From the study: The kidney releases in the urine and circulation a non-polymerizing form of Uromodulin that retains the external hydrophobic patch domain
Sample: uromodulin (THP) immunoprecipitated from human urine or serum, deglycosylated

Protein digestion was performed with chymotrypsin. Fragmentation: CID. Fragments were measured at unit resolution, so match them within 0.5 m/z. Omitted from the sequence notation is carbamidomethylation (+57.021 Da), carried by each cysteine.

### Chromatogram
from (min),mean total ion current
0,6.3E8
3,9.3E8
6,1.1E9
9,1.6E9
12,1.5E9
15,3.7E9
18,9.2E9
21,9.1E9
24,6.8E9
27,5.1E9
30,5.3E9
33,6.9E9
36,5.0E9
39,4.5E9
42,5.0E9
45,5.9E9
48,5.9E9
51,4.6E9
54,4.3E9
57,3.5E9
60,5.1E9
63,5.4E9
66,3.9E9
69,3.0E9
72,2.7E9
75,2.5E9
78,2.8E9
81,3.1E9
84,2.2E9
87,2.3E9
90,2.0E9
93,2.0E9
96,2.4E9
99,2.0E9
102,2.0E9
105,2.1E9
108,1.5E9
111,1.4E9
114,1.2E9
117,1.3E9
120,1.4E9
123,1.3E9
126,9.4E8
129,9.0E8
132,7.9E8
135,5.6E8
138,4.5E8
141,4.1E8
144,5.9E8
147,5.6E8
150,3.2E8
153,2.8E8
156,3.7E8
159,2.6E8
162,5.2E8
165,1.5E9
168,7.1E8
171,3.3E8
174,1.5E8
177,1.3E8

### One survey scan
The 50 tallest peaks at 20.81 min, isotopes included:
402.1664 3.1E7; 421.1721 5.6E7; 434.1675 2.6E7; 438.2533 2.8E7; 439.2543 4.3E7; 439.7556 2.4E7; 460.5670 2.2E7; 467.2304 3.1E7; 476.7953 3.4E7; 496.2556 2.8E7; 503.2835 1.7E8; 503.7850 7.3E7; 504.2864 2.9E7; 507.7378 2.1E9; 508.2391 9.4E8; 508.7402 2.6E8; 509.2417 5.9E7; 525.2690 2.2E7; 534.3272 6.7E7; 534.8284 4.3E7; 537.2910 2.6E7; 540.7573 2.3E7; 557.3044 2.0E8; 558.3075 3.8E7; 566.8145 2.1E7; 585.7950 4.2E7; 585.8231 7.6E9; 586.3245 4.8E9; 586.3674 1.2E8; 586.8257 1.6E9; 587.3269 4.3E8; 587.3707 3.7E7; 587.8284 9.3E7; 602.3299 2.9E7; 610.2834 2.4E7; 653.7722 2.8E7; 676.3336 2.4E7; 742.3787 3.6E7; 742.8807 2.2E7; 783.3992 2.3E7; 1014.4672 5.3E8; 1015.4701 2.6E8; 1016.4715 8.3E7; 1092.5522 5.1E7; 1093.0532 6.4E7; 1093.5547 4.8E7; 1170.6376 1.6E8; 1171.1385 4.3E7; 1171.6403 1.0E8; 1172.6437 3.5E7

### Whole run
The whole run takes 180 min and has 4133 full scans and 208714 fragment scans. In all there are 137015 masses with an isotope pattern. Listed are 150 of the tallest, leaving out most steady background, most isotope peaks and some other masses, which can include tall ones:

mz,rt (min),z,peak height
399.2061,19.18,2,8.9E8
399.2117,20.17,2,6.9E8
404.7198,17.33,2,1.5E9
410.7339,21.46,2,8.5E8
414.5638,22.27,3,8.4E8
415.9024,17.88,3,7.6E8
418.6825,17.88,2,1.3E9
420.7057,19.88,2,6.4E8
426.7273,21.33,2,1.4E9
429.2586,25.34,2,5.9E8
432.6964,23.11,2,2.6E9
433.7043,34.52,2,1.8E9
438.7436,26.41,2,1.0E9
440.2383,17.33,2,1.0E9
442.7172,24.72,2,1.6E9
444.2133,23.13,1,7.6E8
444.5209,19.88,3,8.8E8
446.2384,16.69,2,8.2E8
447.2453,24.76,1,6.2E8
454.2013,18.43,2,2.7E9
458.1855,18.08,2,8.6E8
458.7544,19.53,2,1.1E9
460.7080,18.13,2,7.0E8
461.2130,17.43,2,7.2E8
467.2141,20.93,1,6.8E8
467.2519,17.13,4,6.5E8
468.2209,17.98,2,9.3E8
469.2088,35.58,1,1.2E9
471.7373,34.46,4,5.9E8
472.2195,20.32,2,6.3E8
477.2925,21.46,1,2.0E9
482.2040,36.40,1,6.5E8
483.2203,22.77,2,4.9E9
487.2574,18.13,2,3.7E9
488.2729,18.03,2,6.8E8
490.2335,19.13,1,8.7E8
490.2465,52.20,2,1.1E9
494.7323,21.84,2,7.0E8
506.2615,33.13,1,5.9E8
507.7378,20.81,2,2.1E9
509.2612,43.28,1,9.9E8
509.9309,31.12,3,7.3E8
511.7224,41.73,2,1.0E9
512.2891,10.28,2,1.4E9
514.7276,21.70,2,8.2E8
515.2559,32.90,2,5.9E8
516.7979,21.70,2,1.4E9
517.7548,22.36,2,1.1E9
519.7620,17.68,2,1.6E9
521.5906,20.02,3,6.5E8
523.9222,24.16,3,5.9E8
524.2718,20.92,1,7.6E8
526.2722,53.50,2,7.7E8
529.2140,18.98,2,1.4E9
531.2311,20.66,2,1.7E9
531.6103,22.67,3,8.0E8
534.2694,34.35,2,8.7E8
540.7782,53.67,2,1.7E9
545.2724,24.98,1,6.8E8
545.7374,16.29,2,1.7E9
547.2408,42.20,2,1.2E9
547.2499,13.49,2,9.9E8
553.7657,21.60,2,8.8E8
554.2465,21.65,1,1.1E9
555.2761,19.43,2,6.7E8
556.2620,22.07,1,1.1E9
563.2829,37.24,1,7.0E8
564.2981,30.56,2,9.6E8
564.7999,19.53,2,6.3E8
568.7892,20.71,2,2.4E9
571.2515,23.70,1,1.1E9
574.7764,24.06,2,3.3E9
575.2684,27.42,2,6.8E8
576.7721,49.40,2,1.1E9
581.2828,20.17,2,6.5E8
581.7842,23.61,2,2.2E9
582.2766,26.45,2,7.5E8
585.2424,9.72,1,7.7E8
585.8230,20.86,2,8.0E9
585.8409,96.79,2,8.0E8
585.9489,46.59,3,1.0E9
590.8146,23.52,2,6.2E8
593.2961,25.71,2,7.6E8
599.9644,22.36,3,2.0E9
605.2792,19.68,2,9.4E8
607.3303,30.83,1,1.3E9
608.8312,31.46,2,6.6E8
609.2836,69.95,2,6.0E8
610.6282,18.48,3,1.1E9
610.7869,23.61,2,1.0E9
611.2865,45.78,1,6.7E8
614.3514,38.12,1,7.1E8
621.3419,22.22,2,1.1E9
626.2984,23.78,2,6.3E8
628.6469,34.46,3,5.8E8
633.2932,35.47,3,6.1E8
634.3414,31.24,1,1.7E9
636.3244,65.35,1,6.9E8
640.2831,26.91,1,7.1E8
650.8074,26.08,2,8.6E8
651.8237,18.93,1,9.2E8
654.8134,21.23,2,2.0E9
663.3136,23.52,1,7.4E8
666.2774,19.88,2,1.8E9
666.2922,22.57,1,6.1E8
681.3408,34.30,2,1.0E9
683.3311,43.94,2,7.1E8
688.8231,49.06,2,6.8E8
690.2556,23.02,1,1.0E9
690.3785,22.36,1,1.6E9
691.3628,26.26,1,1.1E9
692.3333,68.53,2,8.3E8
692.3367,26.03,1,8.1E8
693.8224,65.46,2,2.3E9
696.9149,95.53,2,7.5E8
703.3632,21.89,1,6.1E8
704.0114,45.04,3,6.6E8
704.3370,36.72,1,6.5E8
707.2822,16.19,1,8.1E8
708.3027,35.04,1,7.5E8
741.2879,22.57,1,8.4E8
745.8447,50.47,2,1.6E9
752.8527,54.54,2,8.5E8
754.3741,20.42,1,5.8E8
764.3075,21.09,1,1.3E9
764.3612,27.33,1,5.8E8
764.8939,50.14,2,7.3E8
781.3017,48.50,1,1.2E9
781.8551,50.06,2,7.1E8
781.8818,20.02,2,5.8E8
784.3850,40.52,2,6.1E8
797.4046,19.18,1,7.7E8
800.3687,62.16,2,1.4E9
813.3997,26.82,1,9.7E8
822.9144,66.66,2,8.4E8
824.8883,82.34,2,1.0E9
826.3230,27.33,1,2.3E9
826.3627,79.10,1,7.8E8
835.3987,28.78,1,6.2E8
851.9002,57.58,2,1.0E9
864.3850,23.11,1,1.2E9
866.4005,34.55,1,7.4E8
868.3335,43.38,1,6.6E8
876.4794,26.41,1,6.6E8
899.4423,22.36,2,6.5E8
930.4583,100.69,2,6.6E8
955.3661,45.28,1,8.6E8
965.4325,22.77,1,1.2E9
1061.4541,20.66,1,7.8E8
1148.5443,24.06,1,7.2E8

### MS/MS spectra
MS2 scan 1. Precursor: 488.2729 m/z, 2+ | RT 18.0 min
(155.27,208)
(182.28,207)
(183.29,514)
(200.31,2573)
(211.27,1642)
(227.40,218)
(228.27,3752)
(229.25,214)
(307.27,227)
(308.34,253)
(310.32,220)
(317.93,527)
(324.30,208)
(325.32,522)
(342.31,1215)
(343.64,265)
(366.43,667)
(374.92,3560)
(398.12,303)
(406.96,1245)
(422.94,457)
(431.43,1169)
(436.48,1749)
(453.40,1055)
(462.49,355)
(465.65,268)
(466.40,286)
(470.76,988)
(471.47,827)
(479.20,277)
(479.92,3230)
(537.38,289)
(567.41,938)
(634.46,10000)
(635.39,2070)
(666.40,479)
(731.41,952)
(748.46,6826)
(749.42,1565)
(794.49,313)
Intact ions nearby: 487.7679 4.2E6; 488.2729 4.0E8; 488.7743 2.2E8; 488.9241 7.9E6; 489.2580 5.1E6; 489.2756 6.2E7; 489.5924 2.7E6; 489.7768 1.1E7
ID: NLNPARKY
Probability: 99%
From: Pepsin A-4 (PGA4, P0DJD7) (or a close relative)
Interpreted peaks:
* 182.28 = y1
* 200.31 = a2
* 211.27 = b2-NH3
* 228.27 = b2
* 310.32 = y2
* 317.93 = y5(2+)
* 324.30 = b3-H2O
* 325.32 = b3-NH3
* 342.31 = b3
* 374.92 = y6(2+)
* 431.43 = y7(2+)
* 466.40 = y3
* 537.38 = y4
* 634.46 = y5
* 635.39 = y5 isotope
* 666.40 = b6
* 731.41 = y6-NH3
* 748.46 = y6
* 749.42 = y6 isotope
* 794.49 = b7

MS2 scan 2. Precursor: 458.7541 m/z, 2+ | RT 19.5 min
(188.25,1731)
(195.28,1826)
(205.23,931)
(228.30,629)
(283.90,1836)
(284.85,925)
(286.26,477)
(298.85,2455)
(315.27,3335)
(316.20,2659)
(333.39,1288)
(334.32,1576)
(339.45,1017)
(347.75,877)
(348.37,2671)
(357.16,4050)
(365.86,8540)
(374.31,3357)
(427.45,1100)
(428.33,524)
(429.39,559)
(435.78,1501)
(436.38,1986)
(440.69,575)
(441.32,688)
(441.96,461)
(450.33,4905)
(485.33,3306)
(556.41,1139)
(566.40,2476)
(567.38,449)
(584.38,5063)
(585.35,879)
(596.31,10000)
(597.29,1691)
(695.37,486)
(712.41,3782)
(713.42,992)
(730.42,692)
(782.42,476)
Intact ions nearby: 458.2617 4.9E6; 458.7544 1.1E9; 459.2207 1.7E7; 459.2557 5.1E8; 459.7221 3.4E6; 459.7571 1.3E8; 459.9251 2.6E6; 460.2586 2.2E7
ID: REAKVQW
Probability: 99%
From: Immunoglobulin kappa light chain (P0DOX7) (or a close relative)
Interpreted peaks:
* 205.23 = y1
* 286.26 = b2
* 357.16 = b3
* 485.33 = b4
* 556.41 = a5
* 566.40 = b5-H2O
* 584.38 = b5
* 585.35 = b5 isotope
* 695.37 = b6-NH3
* 712.41 = b6
* 713.42 = b6 isotope

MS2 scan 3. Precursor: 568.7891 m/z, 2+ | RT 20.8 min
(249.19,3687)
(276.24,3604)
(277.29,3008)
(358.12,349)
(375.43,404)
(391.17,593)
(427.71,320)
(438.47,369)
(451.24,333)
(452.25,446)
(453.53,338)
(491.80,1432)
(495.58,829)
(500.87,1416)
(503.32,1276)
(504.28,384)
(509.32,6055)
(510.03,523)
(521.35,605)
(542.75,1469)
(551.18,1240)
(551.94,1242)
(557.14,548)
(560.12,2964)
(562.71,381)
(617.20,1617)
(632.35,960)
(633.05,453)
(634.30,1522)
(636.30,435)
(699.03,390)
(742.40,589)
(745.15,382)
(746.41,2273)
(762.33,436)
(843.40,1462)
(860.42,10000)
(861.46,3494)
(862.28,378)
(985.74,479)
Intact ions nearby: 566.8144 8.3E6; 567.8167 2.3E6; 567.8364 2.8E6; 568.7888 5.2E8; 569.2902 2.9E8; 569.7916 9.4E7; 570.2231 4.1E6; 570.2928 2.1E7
ID: YINNEQVRT
Probability: 99%
Interpreted peaks:
* 249.19 = a2
* 276.24 = y2
* 375.43 = y3
* 391.17 = b3
* 503.32 = y4
* 504.28 = y4 isotope
* 509.32 = b8(2+)
* 560.12 = prec-H2O(2+)
* 617.20 = b5-NH3
* 632.35 = y5
* 634.30 = b5
* 746.41 = y6
* 762.33 = b6
* 843.40 = b7-H2O or y7-NH3
* 860.42 = y7

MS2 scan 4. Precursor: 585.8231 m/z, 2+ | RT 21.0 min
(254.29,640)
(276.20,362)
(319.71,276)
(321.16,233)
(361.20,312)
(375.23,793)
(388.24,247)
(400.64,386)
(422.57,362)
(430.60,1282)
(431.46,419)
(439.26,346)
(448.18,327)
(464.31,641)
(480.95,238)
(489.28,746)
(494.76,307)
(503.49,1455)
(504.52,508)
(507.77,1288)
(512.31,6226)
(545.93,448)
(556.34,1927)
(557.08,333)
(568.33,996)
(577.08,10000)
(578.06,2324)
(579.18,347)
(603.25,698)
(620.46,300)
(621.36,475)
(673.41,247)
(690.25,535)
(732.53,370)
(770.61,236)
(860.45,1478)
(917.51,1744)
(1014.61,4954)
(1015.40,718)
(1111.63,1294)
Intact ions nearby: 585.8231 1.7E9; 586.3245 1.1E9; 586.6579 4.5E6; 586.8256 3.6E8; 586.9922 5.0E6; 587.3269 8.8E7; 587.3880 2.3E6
ID: RPPLREQQF
Probability: 99%
Interpreted peaks:
* 254.29 = b2
* 276.20 = y2-H2O
* 464.31 = b4
* 503.49 = b8(2+)
* 507.77 = y8(2+)
* 577.08 = prec-H2O(2+)
* 620.46 = b5
* 732.53 = b6-NH3
* 860.45 = b7-NH3
* 917.51 = y7
* 1014.61 = y8

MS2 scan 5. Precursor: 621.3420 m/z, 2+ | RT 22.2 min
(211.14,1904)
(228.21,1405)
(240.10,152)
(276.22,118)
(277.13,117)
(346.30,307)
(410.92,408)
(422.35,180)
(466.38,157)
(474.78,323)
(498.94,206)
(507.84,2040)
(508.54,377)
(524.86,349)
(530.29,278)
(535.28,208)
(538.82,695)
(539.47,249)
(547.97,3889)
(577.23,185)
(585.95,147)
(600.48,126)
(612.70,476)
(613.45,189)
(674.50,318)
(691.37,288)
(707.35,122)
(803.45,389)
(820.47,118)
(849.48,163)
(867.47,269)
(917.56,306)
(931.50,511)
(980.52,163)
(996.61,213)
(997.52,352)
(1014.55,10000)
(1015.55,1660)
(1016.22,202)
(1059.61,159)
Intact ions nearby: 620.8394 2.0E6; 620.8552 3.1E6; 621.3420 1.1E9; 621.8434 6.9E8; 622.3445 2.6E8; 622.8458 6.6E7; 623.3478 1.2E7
Relative to scan 4, this peptide measures about 71.04 Da heavier. The peaks in common include that scan's y7, y8 and y8(2+). Shifted by that mass, divided by the ion's charge: that scan's b4 to 535.28 (b5 here), b5 to 691.37 (b6 here), b8(2+) to 538.82 (b9(2+) here).
ID: ARPPLREQQF
Probability: 99%
Interpreted peaks:
* 211.14 = b2-NH3
* 228.21 = b2
* 498.94 = y8-H2O(2+)
* 507.84 = y8(2+)
* 535.28 = b5
* 538.82 = b9(2+)
* 674.50 = b6-NH3
* 691.37 = b6
* 917.56 = y7
* 931.50 = b8-NH3
* 996.61 = y8-H2O
* 997.52 = y8-NH3
* 1014.55 = y8
* 1015.55 = y8 isotope

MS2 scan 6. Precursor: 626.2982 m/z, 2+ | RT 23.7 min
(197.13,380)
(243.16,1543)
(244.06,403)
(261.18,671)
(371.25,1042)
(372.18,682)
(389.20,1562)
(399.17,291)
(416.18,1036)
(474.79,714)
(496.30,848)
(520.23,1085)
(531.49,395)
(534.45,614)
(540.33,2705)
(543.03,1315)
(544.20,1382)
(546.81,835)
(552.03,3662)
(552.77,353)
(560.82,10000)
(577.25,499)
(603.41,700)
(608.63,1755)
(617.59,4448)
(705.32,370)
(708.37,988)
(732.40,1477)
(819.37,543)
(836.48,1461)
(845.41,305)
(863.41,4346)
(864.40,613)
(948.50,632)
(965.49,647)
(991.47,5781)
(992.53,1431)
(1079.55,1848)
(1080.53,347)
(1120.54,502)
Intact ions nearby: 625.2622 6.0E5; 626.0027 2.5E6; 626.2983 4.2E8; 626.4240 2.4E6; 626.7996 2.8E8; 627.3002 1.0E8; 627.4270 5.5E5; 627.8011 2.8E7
ID: TANEKSTMQEL
Probability: 99%
From: Keratin, type I cytoskeletal 9 (KRT9, P35527) (or a close relative), a common contaminant
Interpreted peaks:
* 243.16 = y2-H2O
* 261.18 = y2
* 371.25 = y3-H2O
* 389.20 = y3
* 399.17 = b4-NH3
* 416.18 = b4
* 496.30 = b9(2+)
* 520.23 = y4
* 540.33 = y9(2+)
* 544.20 = b5
* 560.82 = b10(2+)
* 617.59 = prec-H2O(2+)
* 708.37 = y6
* 732.40 = b7
* 819.37 = y7-NH3
* 836.48 = y7
* 845.41 = b8-H2O
* 863.41 = b8
* 864.40 = b8 isotope
* 948.50 = y8-NH3
* 965.49 = y8
* 991.47 = b9
* 992.53 = b9 isotope
* 1079.55 = y9
* 1080.53 = y9 isotope
* 1120.54 = b10

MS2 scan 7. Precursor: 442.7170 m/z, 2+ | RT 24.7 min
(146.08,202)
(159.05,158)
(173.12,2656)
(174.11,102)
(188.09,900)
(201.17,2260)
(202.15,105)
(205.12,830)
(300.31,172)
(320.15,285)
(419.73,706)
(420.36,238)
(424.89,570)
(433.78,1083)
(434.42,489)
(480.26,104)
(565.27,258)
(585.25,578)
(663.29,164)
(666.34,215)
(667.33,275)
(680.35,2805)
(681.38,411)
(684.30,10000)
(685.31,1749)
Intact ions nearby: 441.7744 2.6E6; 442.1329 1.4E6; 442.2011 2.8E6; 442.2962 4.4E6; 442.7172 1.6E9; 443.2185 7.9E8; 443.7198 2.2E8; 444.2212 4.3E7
ID: TVVHQDW
Probability: 98%
From: Immunoglobulin heavy constant gamma 2 (IGHG2, P01859)
Interpreted peaks:
* 173.12 = a2
* 188.09 = y1-NH3
* 201.17 = b2
* 205.12 = y1
* 320.15 = y2
* 433.78 = prec-H2O(2+)
* 565.27 = b5
* 585.25 = y4
* 663.29 = b6-NH3
* 666.34 = y5-H2O
* 667.33 = y5-NH3
* 680.35 = b6
* 681.38 = b6 isotope
* 684.30 = y5
* 685.31 = y5 isotope

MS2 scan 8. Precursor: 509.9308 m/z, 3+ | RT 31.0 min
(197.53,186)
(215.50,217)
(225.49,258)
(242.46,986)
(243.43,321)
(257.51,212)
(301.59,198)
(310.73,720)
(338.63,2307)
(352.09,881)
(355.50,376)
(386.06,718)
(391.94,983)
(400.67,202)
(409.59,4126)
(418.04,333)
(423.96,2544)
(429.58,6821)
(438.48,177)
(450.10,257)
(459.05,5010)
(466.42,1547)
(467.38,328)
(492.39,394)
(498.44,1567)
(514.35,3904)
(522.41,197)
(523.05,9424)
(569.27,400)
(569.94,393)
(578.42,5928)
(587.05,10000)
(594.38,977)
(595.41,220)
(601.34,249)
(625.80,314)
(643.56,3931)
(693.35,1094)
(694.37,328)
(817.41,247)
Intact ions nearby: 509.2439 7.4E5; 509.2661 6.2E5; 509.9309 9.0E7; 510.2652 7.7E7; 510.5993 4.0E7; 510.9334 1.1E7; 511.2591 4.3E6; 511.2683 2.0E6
ID: ELLQQVDTSTRTH
Probability: 99%
From: Keratin, type II cytoskeletal 1 (KRT1, P04264) (or a close relative), a common contaminant
Interpreted peaks:
* 352.09 = y6(2+)
* 391.94 = y10(3+)
* 409.59 = y7(2+)
* 429.58 = y11(3+)
* 459.05 = y8(2+)
* 466.42 = b4-H2O
* 467.38 = b4-H2O isotope
* 514.35 = y4
* 523.05 = y9(2+)
* 587.05 = y10(2+)
* 594.38 = b5-H2O
* 595.41 = b5-H2O isotope
* 601.34 = y5
* 643.56 = y11(2+)
* 693.35 = b6-H2O
* 817.41 = y7

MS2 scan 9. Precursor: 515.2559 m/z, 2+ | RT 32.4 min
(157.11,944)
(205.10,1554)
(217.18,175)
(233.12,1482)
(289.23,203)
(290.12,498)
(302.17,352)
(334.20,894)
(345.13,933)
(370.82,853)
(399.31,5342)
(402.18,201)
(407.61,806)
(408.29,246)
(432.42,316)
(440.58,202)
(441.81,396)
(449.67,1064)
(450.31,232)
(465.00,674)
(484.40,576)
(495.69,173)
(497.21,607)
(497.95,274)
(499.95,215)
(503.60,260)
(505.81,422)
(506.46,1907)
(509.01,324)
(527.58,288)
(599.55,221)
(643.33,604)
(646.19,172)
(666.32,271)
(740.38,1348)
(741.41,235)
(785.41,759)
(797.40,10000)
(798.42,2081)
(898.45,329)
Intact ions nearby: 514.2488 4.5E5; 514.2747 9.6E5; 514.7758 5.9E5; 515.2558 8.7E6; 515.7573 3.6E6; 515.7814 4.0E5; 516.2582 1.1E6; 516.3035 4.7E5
ID: TMGPPREEL
Probability: 99%
Interpreted peaks:
* 205.10 = a2
* 233.12 = b2
* 290.12 = b3
* 370.82 = y6(2+)
* 399.31 = y7(2+)
* 449.67 = b8(2+)
* 506.46 = prec-H2O(2+)
* 643.33 = y5
* 740.38 = y6
* 797.40 = y7
* 798.42 = y7 isotope
* 898.45 = b8

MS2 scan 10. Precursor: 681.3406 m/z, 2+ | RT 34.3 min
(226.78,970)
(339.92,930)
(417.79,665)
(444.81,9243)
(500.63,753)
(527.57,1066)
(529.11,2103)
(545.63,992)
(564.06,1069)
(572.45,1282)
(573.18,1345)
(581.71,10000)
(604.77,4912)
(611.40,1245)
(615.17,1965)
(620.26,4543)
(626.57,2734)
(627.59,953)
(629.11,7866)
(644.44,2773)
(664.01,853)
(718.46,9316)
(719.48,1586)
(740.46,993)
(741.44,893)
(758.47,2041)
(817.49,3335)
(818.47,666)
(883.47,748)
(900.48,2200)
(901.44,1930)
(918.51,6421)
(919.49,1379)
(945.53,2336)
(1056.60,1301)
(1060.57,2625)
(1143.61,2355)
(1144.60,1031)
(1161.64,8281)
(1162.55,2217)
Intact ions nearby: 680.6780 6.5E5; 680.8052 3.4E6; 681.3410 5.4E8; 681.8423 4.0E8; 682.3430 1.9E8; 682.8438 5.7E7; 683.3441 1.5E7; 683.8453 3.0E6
ID: TVTDQVNCPKLS
Probability: 99%
From: Apolipoprotein D (APOD, P05090)
Interpreted peaks:
* 572.45 = b10(2+) or y10-H2O(2+)
* 581.71 = y10(2+)
* 629.11 = b11(2+)
* 644.44 = b6
* 718.46 = y6
* 719.48 = y6 isotope
* 740.46 = b7-H2O
* 758.47 = b7
* 817.49 = y7
* 818.47 = y7 isotope
* 900.48 = b8-H2O
* 918.51 = b8
* 919.49 = b8 isotope
* 945.53 = y8
* 1060.57 = y9
* 1143.61 = b10
* 1161.64 = y10
* 1162.55 = y10 isotope

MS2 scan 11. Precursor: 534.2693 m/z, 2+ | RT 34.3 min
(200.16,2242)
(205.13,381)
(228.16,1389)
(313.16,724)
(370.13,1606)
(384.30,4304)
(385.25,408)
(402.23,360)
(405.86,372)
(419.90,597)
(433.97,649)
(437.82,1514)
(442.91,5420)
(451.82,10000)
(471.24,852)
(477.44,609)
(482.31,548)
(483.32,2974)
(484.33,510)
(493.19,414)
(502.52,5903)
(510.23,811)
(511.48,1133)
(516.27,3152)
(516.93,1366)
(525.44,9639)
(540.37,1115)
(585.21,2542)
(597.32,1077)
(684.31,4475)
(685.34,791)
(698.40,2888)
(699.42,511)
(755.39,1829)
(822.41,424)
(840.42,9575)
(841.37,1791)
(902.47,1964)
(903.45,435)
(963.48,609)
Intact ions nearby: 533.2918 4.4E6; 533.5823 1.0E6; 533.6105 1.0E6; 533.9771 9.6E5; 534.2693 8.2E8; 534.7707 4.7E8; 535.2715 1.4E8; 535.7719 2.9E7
ID: NIRVGGTGM[Oxidation]F
Probability: 99%
From: Uromodulin (UMOD, P07911)
Interpreted peaks:
* 200.16 = a2
* 228.16 = b2
* 313.16 = y2
* 370.13 = y3
* 384.30 = b3
* 385.25 = b3 isotope
* 451.82 = b9(2+)
* 471.24 = y4
* 477.44 = y9(2+)
* 483.32 = b4
* 484.33 = b4 isotope
* 510.23 = y5-H2O
* 525.44 = prec-H2O(2+)
* 540.37 = b5
* 585.21 = y6
* 597.32 = b6
* 684.31 = y7
* 685.34 = y7 isotope
* 698.40 = b7
* 699.42 = b7 isotope
* 755.39 = b8
* 822.41 = y8-H2O
* 840.42 = y8
* 841.37 = y8 isotope
* 902.47 = b9
* 903.45 = b9 isotope

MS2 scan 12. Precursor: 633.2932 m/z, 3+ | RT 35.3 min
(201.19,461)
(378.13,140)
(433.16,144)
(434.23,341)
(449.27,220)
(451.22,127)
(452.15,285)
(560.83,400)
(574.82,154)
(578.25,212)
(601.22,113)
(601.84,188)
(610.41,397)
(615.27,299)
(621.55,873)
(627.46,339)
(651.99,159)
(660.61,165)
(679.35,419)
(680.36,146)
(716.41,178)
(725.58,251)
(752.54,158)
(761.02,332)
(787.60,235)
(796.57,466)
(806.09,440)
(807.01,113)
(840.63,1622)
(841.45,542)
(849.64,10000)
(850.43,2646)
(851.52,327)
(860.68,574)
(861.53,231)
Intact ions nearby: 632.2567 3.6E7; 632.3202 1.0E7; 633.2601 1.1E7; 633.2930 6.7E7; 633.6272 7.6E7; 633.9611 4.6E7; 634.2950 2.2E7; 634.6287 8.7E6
ID: TVSGTDCVAKEATEAAKC
Probability: 99%
From: Alpha-2-HS-glycoprotein (AHSG, P02765)
Interpreted peaks:
* 201.19 = b2
* 449.27 = y4
* 578.25 = y5
* 610.41 = b12(2+)
* 627.46 = prec-H2O(3+)
* 679.35 = y6
* 680.36 = y6 isotope
* 725.58 = b14(2+)
* 761.02 = b15(2+)
* 796.57 = b16(2+)
* 806.09 = y15(2+)
* 840.63 = y16-H2O(2+)
* 849.64 = y16(2+)
* 860.68 = b17(2+)

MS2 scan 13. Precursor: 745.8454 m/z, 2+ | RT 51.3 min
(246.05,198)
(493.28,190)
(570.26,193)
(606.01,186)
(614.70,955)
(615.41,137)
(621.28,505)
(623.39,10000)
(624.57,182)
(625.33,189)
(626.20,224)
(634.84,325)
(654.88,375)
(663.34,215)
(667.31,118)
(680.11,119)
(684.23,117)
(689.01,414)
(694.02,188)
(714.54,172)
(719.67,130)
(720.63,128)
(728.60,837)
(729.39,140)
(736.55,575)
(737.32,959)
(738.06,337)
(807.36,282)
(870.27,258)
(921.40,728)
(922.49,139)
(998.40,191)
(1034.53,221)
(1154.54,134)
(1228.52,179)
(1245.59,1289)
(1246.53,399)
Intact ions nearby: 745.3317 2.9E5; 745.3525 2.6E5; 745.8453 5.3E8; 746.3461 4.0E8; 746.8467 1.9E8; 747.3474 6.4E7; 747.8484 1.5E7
ID: NMPNLNADQRNGF
Probability: 99%
From: Immunoglobulin G-binding protein A (spa, P38507, Staphylococcus aureus), a common contaminant
Interpreted peaks:
* 246.05 = b2
* 493.28 = y4
* 570.26 = b5
* 614.70 = y11-H2O(2+) or y11-NH3(2+)
* 621.28 = y5
* 623.39 = y11(2+)
* 634.84 = b11(2+)
* 663.34 = b12(2+)
* 689.01 = y12(2+)
* 807.36 = y7
* 870.27 = b8
* 921.40 = y8
* 922.49 = y8 isotope
* 998.40 = b9
* 1034.53 = y9
* 1154.54 = b10
* 1245.59 = y11
* 1246.53 = y11 isotope

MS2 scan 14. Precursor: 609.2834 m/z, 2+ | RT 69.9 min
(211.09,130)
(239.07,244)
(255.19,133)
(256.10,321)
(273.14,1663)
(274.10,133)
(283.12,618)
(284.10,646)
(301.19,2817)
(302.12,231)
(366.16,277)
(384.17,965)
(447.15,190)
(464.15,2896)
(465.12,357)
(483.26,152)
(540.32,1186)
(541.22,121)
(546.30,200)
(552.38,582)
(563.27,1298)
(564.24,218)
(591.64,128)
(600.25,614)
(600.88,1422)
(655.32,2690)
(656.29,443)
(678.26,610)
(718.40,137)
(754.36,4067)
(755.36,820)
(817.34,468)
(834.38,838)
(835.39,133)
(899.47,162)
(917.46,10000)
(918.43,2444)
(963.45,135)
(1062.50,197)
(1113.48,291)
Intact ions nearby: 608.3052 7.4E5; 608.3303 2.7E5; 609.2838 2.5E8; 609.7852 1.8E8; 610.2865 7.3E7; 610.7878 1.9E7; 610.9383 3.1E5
ID: NWYVDGVEVH
Probability: 99%
From: Immunoglobulin gamma-1 heavy chain (P0DOX5) (or a close relative)
Interpreted peaks:
* 255.19 = y2
* 273.14 = a2
* 283.12 = b2-H2O
* 284.10 = b2-NH3
* 301.19 = b2
* 366.16 = y3-H2O
* 384.17 = y3
* 447.15 = b3-NH3
* 464.15 = b3
* 465.12 = b3 isotope
* 483.26 = y4
* 540.32 = y5
* 541.22 = y5 isotope
* 546.30 = b4-NH3
* 552.38 = y9(2+)
* 563.27 = b4
* 564.24 = b4 isotope
* 600.25 = prec-H2O(2+)
* 655.32 = y6
* 656.29 = y6 isotope
* 678.26 = b5
* 754.36 = y7
* 755.36 = y7 isotope
* 817.34 = b7-NH3
* 834.38 = b7
* 835.39 = b7 isotope
* 899.47 = y8-H2O
* 917.46 = y8
* 918.43 = y8 isotope
* 963.45 = b8
* 1062.50 = b9

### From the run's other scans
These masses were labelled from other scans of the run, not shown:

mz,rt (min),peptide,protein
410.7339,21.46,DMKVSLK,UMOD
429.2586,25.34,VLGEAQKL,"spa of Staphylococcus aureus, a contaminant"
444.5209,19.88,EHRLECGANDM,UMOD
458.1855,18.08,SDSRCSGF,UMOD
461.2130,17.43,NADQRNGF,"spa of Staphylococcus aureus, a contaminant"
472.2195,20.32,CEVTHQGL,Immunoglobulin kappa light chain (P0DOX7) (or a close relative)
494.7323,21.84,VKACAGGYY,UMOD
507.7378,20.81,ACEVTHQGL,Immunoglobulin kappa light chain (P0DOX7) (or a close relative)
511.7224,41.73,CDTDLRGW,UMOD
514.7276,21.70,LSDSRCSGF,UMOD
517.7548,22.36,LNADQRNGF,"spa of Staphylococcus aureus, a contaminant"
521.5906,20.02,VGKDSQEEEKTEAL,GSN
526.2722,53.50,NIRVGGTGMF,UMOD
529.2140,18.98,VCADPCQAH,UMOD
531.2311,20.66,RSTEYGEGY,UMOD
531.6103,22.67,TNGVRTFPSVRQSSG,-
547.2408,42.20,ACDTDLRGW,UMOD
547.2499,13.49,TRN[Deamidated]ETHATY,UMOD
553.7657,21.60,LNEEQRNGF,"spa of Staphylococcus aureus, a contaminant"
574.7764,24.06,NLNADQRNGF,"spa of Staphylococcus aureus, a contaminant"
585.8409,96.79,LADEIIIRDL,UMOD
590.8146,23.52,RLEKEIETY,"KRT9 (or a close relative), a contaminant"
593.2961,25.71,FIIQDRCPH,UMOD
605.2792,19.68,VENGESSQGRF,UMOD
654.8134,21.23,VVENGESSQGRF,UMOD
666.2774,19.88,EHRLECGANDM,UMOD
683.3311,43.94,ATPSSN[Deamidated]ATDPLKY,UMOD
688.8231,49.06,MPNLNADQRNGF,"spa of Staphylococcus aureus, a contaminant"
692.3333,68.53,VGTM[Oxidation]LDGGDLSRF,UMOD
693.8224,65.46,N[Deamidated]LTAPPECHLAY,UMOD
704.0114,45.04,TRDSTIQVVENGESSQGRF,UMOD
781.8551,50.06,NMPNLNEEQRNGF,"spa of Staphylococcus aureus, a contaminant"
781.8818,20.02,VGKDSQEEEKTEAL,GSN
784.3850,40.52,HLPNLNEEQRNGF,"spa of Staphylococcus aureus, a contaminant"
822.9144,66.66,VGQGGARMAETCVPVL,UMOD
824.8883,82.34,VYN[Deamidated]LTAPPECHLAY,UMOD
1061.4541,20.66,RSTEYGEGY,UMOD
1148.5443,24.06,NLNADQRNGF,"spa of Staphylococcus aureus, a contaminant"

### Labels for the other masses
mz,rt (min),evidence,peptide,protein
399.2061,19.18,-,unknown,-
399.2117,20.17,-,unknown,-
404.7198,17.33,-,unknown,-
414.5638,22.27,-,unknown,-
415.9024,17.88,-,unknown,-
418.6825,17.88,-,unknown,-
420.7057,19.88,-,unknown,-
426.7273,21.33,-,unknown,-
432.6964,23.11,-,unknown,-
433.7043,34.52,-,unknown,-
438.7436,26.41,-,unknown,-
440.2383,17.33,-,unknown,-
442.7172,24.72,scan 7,TVVHQDW,IGHG2
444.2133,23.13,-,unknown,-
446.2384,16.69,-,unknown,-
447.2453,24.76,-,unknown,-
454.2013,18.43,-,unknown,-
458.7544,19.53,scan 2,REAKVQW,Immunoglobulin kappa light chain (P0DOX7) (or a close relative)
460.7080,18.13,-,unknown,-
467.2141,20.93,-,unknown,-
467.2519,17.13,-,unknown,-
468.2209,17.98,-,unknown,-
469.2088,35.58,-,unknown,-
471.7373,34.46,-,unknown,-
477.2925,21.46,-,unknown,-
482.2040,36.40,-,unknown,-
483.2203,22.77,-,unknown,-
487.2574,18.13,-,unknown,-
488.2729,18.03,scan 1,NLNPARKY,PGA4 (or a close relative)
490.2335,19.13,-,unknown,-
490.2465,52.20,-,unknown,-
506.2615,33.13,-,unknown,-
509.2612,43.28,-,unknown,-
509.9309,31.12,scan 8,ELLQQVDTSTRTH,"KRT1 (or a close relative), a contaminant"
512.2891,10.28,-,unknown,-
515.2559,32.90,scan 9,TMGPPREEL,-
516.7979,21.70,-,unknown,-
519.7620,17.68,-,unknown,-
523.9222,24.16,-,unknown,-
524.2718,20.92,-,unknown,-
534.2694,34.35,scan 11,NIRVGGTGM[Oxidation]F,UMOD
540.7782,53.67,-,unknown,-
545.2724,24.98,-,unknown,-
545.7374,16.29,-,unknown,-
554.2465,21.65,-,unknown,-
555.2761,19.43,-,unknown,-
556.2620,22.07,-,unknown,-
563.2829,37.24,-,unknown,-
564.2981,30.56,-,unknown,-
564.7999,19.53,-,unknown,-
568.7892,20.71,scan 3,YINNEQVRT,-
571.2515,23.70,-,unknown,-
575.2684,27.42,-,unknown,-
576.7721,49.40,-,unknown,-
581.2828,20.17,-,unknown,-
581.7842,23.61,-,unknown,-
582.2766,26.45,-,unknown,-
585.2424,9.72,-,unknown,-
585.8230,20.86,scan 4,RPPLREQQF,-
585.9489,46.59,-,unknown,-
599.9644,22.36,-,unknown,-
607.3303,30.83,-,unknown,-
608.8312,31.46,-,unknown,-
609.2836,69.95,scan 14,NWYVDGVEVH,Immunoglobulin gamma-1 heavy chain (P0DOX5) (or a close relative)
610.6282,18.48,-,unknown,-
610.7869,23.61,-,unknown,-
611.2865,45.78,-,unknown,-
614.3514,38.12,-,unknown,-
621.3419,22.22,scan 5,ARPPLREQQF,-
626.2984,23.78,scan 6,TANEKSTMQEL,"KRT9 (or a close relative), a contaminant"
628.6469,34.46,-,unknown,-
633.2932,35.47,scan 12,TVSGTDCVAKEATEAAKC,AHSG
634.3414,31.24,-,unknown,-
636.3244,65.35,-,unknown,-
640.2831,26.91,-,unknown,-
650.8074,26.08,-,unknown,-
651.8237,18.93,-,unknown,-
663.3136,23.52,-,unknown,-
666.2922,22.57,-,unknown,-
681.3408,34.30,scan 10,TVTDQVNCPKLS,APOD
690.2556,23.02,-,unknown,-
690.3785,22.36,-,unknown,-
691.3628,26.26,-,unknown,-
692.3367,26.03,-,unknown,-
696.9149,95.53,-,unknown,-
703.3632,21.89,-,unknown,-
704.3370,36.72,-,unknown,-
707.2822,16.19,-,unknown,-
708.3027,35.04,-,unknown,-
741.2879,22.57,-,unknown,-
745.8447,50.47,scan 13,NMPNLNADQRNGF,"spa of Staphylococcus aureus, a contaminant"
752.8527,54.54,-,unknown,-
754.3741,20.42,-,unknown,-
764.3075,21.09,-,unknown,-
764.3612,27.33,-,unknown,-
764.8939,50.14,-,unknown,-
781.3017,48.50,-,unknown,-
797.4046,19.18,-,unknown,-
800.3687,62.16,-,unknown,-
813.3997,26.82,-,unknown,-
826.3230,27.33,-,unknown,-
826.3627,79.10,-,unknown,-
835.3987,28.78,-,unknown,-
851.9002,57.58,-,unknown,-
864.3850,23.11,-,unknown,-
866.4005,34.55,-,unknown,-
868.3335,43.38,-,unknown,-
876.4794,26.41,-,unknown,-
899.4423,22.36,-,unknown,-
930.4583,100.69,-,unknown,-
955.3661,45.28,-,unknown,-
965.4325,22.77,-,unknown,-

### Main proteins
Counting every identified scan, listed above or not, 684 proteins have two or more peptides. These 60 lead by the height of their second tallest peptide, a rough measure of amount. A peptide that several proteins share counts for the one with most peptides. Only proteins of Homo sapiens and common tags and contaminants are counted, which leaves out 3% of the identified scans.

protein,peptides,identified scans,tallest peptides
"Uromodulin (UMOD, P07911)",291,686,2.3E9 2.0E9 1.8E9
"Immunoglobulin G-binding protein A (spa, P38507, Staphylococcus aureus), a common contaminant",86,149,3.3E9 1.6E9 1.1E9
Immunoglobulin kappa light chain (P0DOX7) (or a close relative),62,129,2.1E9 1.1E9 6.3E8
"Keratin, type I cytoskeletal 9 (KRT9, P35527), a common contaminant",190,364,6.3E8 6.2E8 2.9E8
"Keratin, type II cytoskeletal 1 (KRT1, P04264), a common contaminant",183,264,7.3E8 5.5E8 3.3E8
Immunoglobulin gamma-1 heavy chain (P0DOX5),139,225,6.0E8 5.3E8 5.2E8
"Immunoglobulin heavy constant alpha 1 (IGHA1, P01876)",108,173,5.5E8 5.1E8 4.8E8
"Inter-alpha-trypsin inhibitor heavy chain H4 (ITIH4, Q14624)",107,129,5.4E8 5.1E8 5.0E8
"Apolipoprotein D (APOD, P05090)",53,110,1.0E9 5.1E8 2.8E8
"Alpha-2-HS-glycoprotein (AHSG, P02765)",56,109,6.1E8 4.5E8 3.1E8
"Gelsolin (GSN, P06396)",147,238,6.5E8 4.2E8 3.7E8
"Immunoglobulin heavy constant gamma 2 (IGHG2, P01859)",70,163,1.6E9 3.6E8 3.4E8
"Keratin, type I cytoskeletal 10 (KRT10, P13645), a common contaminant",161,274,5.3E8 3.5E8 1.9E8
"Collagen alpha-1(VI) chain (COL6A1, P12109)",170,251,3.6E8 2.9E8 1.5E8
"Lysosomal alpha-glucosidase (GAA, P10253)",176,241,3.5E8 2.9E8 2.4E8
"Kininogen-1 (KNG1, P01042)",119,171,4.0E8 2.9E8 2.5E8
"Chymotrypsinogen A (P00766, Bos taurus), a common contaminant",96,172,3.4E8 2.8E8 2.5E8
Immunoglobulin lambda-1 light chain (P0DOX8) (or a close relative),39,67,4.9E8 2.5E8 2.3E8
"Protein AMBP (AMBP, P02760)",39,61,3.0E8 2.5E8 1.6E8
"Isoform LMW of Kininogen-1 (KNG1, P01042-2) (or a close relative)",4,7,4.5E8 2.2E8 3.9E7
"Monocyte differentiation antigen CD14 (CD14, P08571)",125,242,2.2E8 2.1E8 2.0E8
"Pro-epidermal growth factor (EGF, P01133)",174,214,2.0E8 2.0E8 1.2E8
"Actin, cytoplasmic 2 (ACTG1, P63261) (or a close relative)",92,142,2.3E8 1.7E8 1.6E8
"Alpha-1-antitrypsin (SERPINA1, P01009)",78,114,1.9E8 1.7E8 1.3E8
"Vesicular integral-membrane protein VIP36 (LMAN2, Q12907)",63,93,1.8E8 1.3E8 7.8E7
"Collagen alpha-1(XV) chain (COL15A1, P39059)",56,76,2.5E8 1.3E8 1.1E8
"Plasma serine protease inhibitor (SERPINA5, P05154)",71,112,2.7E8 1.2E8 5.7E7
"Basement membrane-specific heparan sulfate proteoglycan core protein (HSPG2, P98160)",86,104,1.6E8 1.2E8 1.0E8
"Mannan-binding lectin serine protease 2 (MASP2, O00187)",32,48,1.2E8 1.1E8 9.6E7
"Immunoglobulin kappa variable 4-1 (IGKV4-1, P06312)",9,11,1.5E8 1.1E8 3.3E7
"Polymeric immunoglobulin receptor (PIGR, P01833)",142,179,3.0E8 1.0E8 1.0E8
"N-acetylmuramoyl-L-alanine amidase (PGLYRP2, Q96PD5)",84,101,1.1E8 1.0E8 7.9E7
"EGF-containing fibulin-like extracellular matrix protein 1 (EFEMP1, Q12805)",54,72,1.1E8 1.0E8 8.7E7
"Keratin, type II cytoskeletal 5 (KRT5, P13647), a common contaminant",42,55,1.1E8 1.0E8 4.1E7
"Vasorin (VASN, Q6EMK4)",55,67,1.5E8 9.9E7 4.9E7
"Clusterin (CLU, P10909)",73,110,2.3E8 9.8E7 4.6E7
"Hemoglobin subunit alpha (HBA1, P69905)",27,38,9.9E7 9.6E7 4.7E7
"Ganglioside GM2 activator (GM2A, P17900)",29,47,1.3E8 9.2E7 7.2E7
"Collagen alpha-1(XVIII) chain (COL18A1, P39060)",32,39,2.0E8 8.9E7 5.4E7
"Pepsin A-4 (PGA4, P0DJD7) (or a close relative)",88,112,6.8E8 8.7E7 5.4E7
"Plasma protease C1 inhibitor (SERPING1, P05155)",82,100,1.2E8 8.7E7 4.3E7
"Carboxypeptidase N subunit 2 (CPN2, P22792)",75,84,8.8E7 8.0E7 7.0E7
Immunoglobulin alpha-2 heavy chain (P0DOX2),29,39,8.5E7 7.6E7 7.5E7
"Napsin-A (NAPSA, O96009)",56,67,7.6E7 7.1E7 5.7E7
"Vitelline membrane outer layer protein 1 homolog (VMO1, Q7Z5L0)",43,54,1.1E8 6.8E7 5.1E7
"Agrin (AGRN, O00468)",63,70,6.8E7 6.2E7 4.4E7
"Hemoglobin subunit beta (HBB, P68871)",33,40,7.3E7 6.1E7 3.7E7
"Tripeptidyl-peptidase 1 (TPP1, O14773)",48,56,6.2E7 6.0E7 4.5E7
"Keratin, type I cytoskeletal 14 (KRT14, P02533), a common contaminant",59,72,6.6E7 5.7E7 4.0E7
"Complement C1r subcomponent-like protein (C1RL, Q9NZP8)",41,53,8.6E7 5.7E7 5.3E7
"Keratin, type II cytoskeletal 2 epidermal (KRT2, P35908), a common contaminant",98,125,1.4E8 5.6E7 4.7E7
"Complement C4-A (C4A, P0C0L4)",101,124,6.1E7 5.6E7 2.6E7
"Immunoglobulin lambda constant 2 (IGLC2, P0DOY2) (or a close relative)",10,21,3.9E8 5.4E7 3.5E7
"Immunoglobulin kappa variable 1-39 (IGKV1-39, P01597) (or a close relative)",9,10,9.5E7 5.4E7 1.8E7
"L-lactate dehydrogenase B chain (LDHB, P07195)",54,77,5.2E7 4.9E7 3.6E7
"Immunoglobulin lambda variable 1-47 (IGLV1-47, P01700)",16,19,6.9E7 4.8E7 4.1E7
"Phosphatidylcholine-sterol acyltransferase (LCAT, P04180)",52,55,9.1E7 4.5E7 4.2E7
"Immunoglobulin kappa variable 3D-11 (IGKV3D-11, A0A0A0MRZ8) (or a close relative)",15,18,5.3E7 4.4E7 3.8E7
"Alpha-enolase (ENO1, P06733)",42,53,6.9E7 4.3E7 3.0E7
"Immunoglobulin J chain (JCHAIN, P01591)",23,34,3.8E8 4.3E7 3.7E7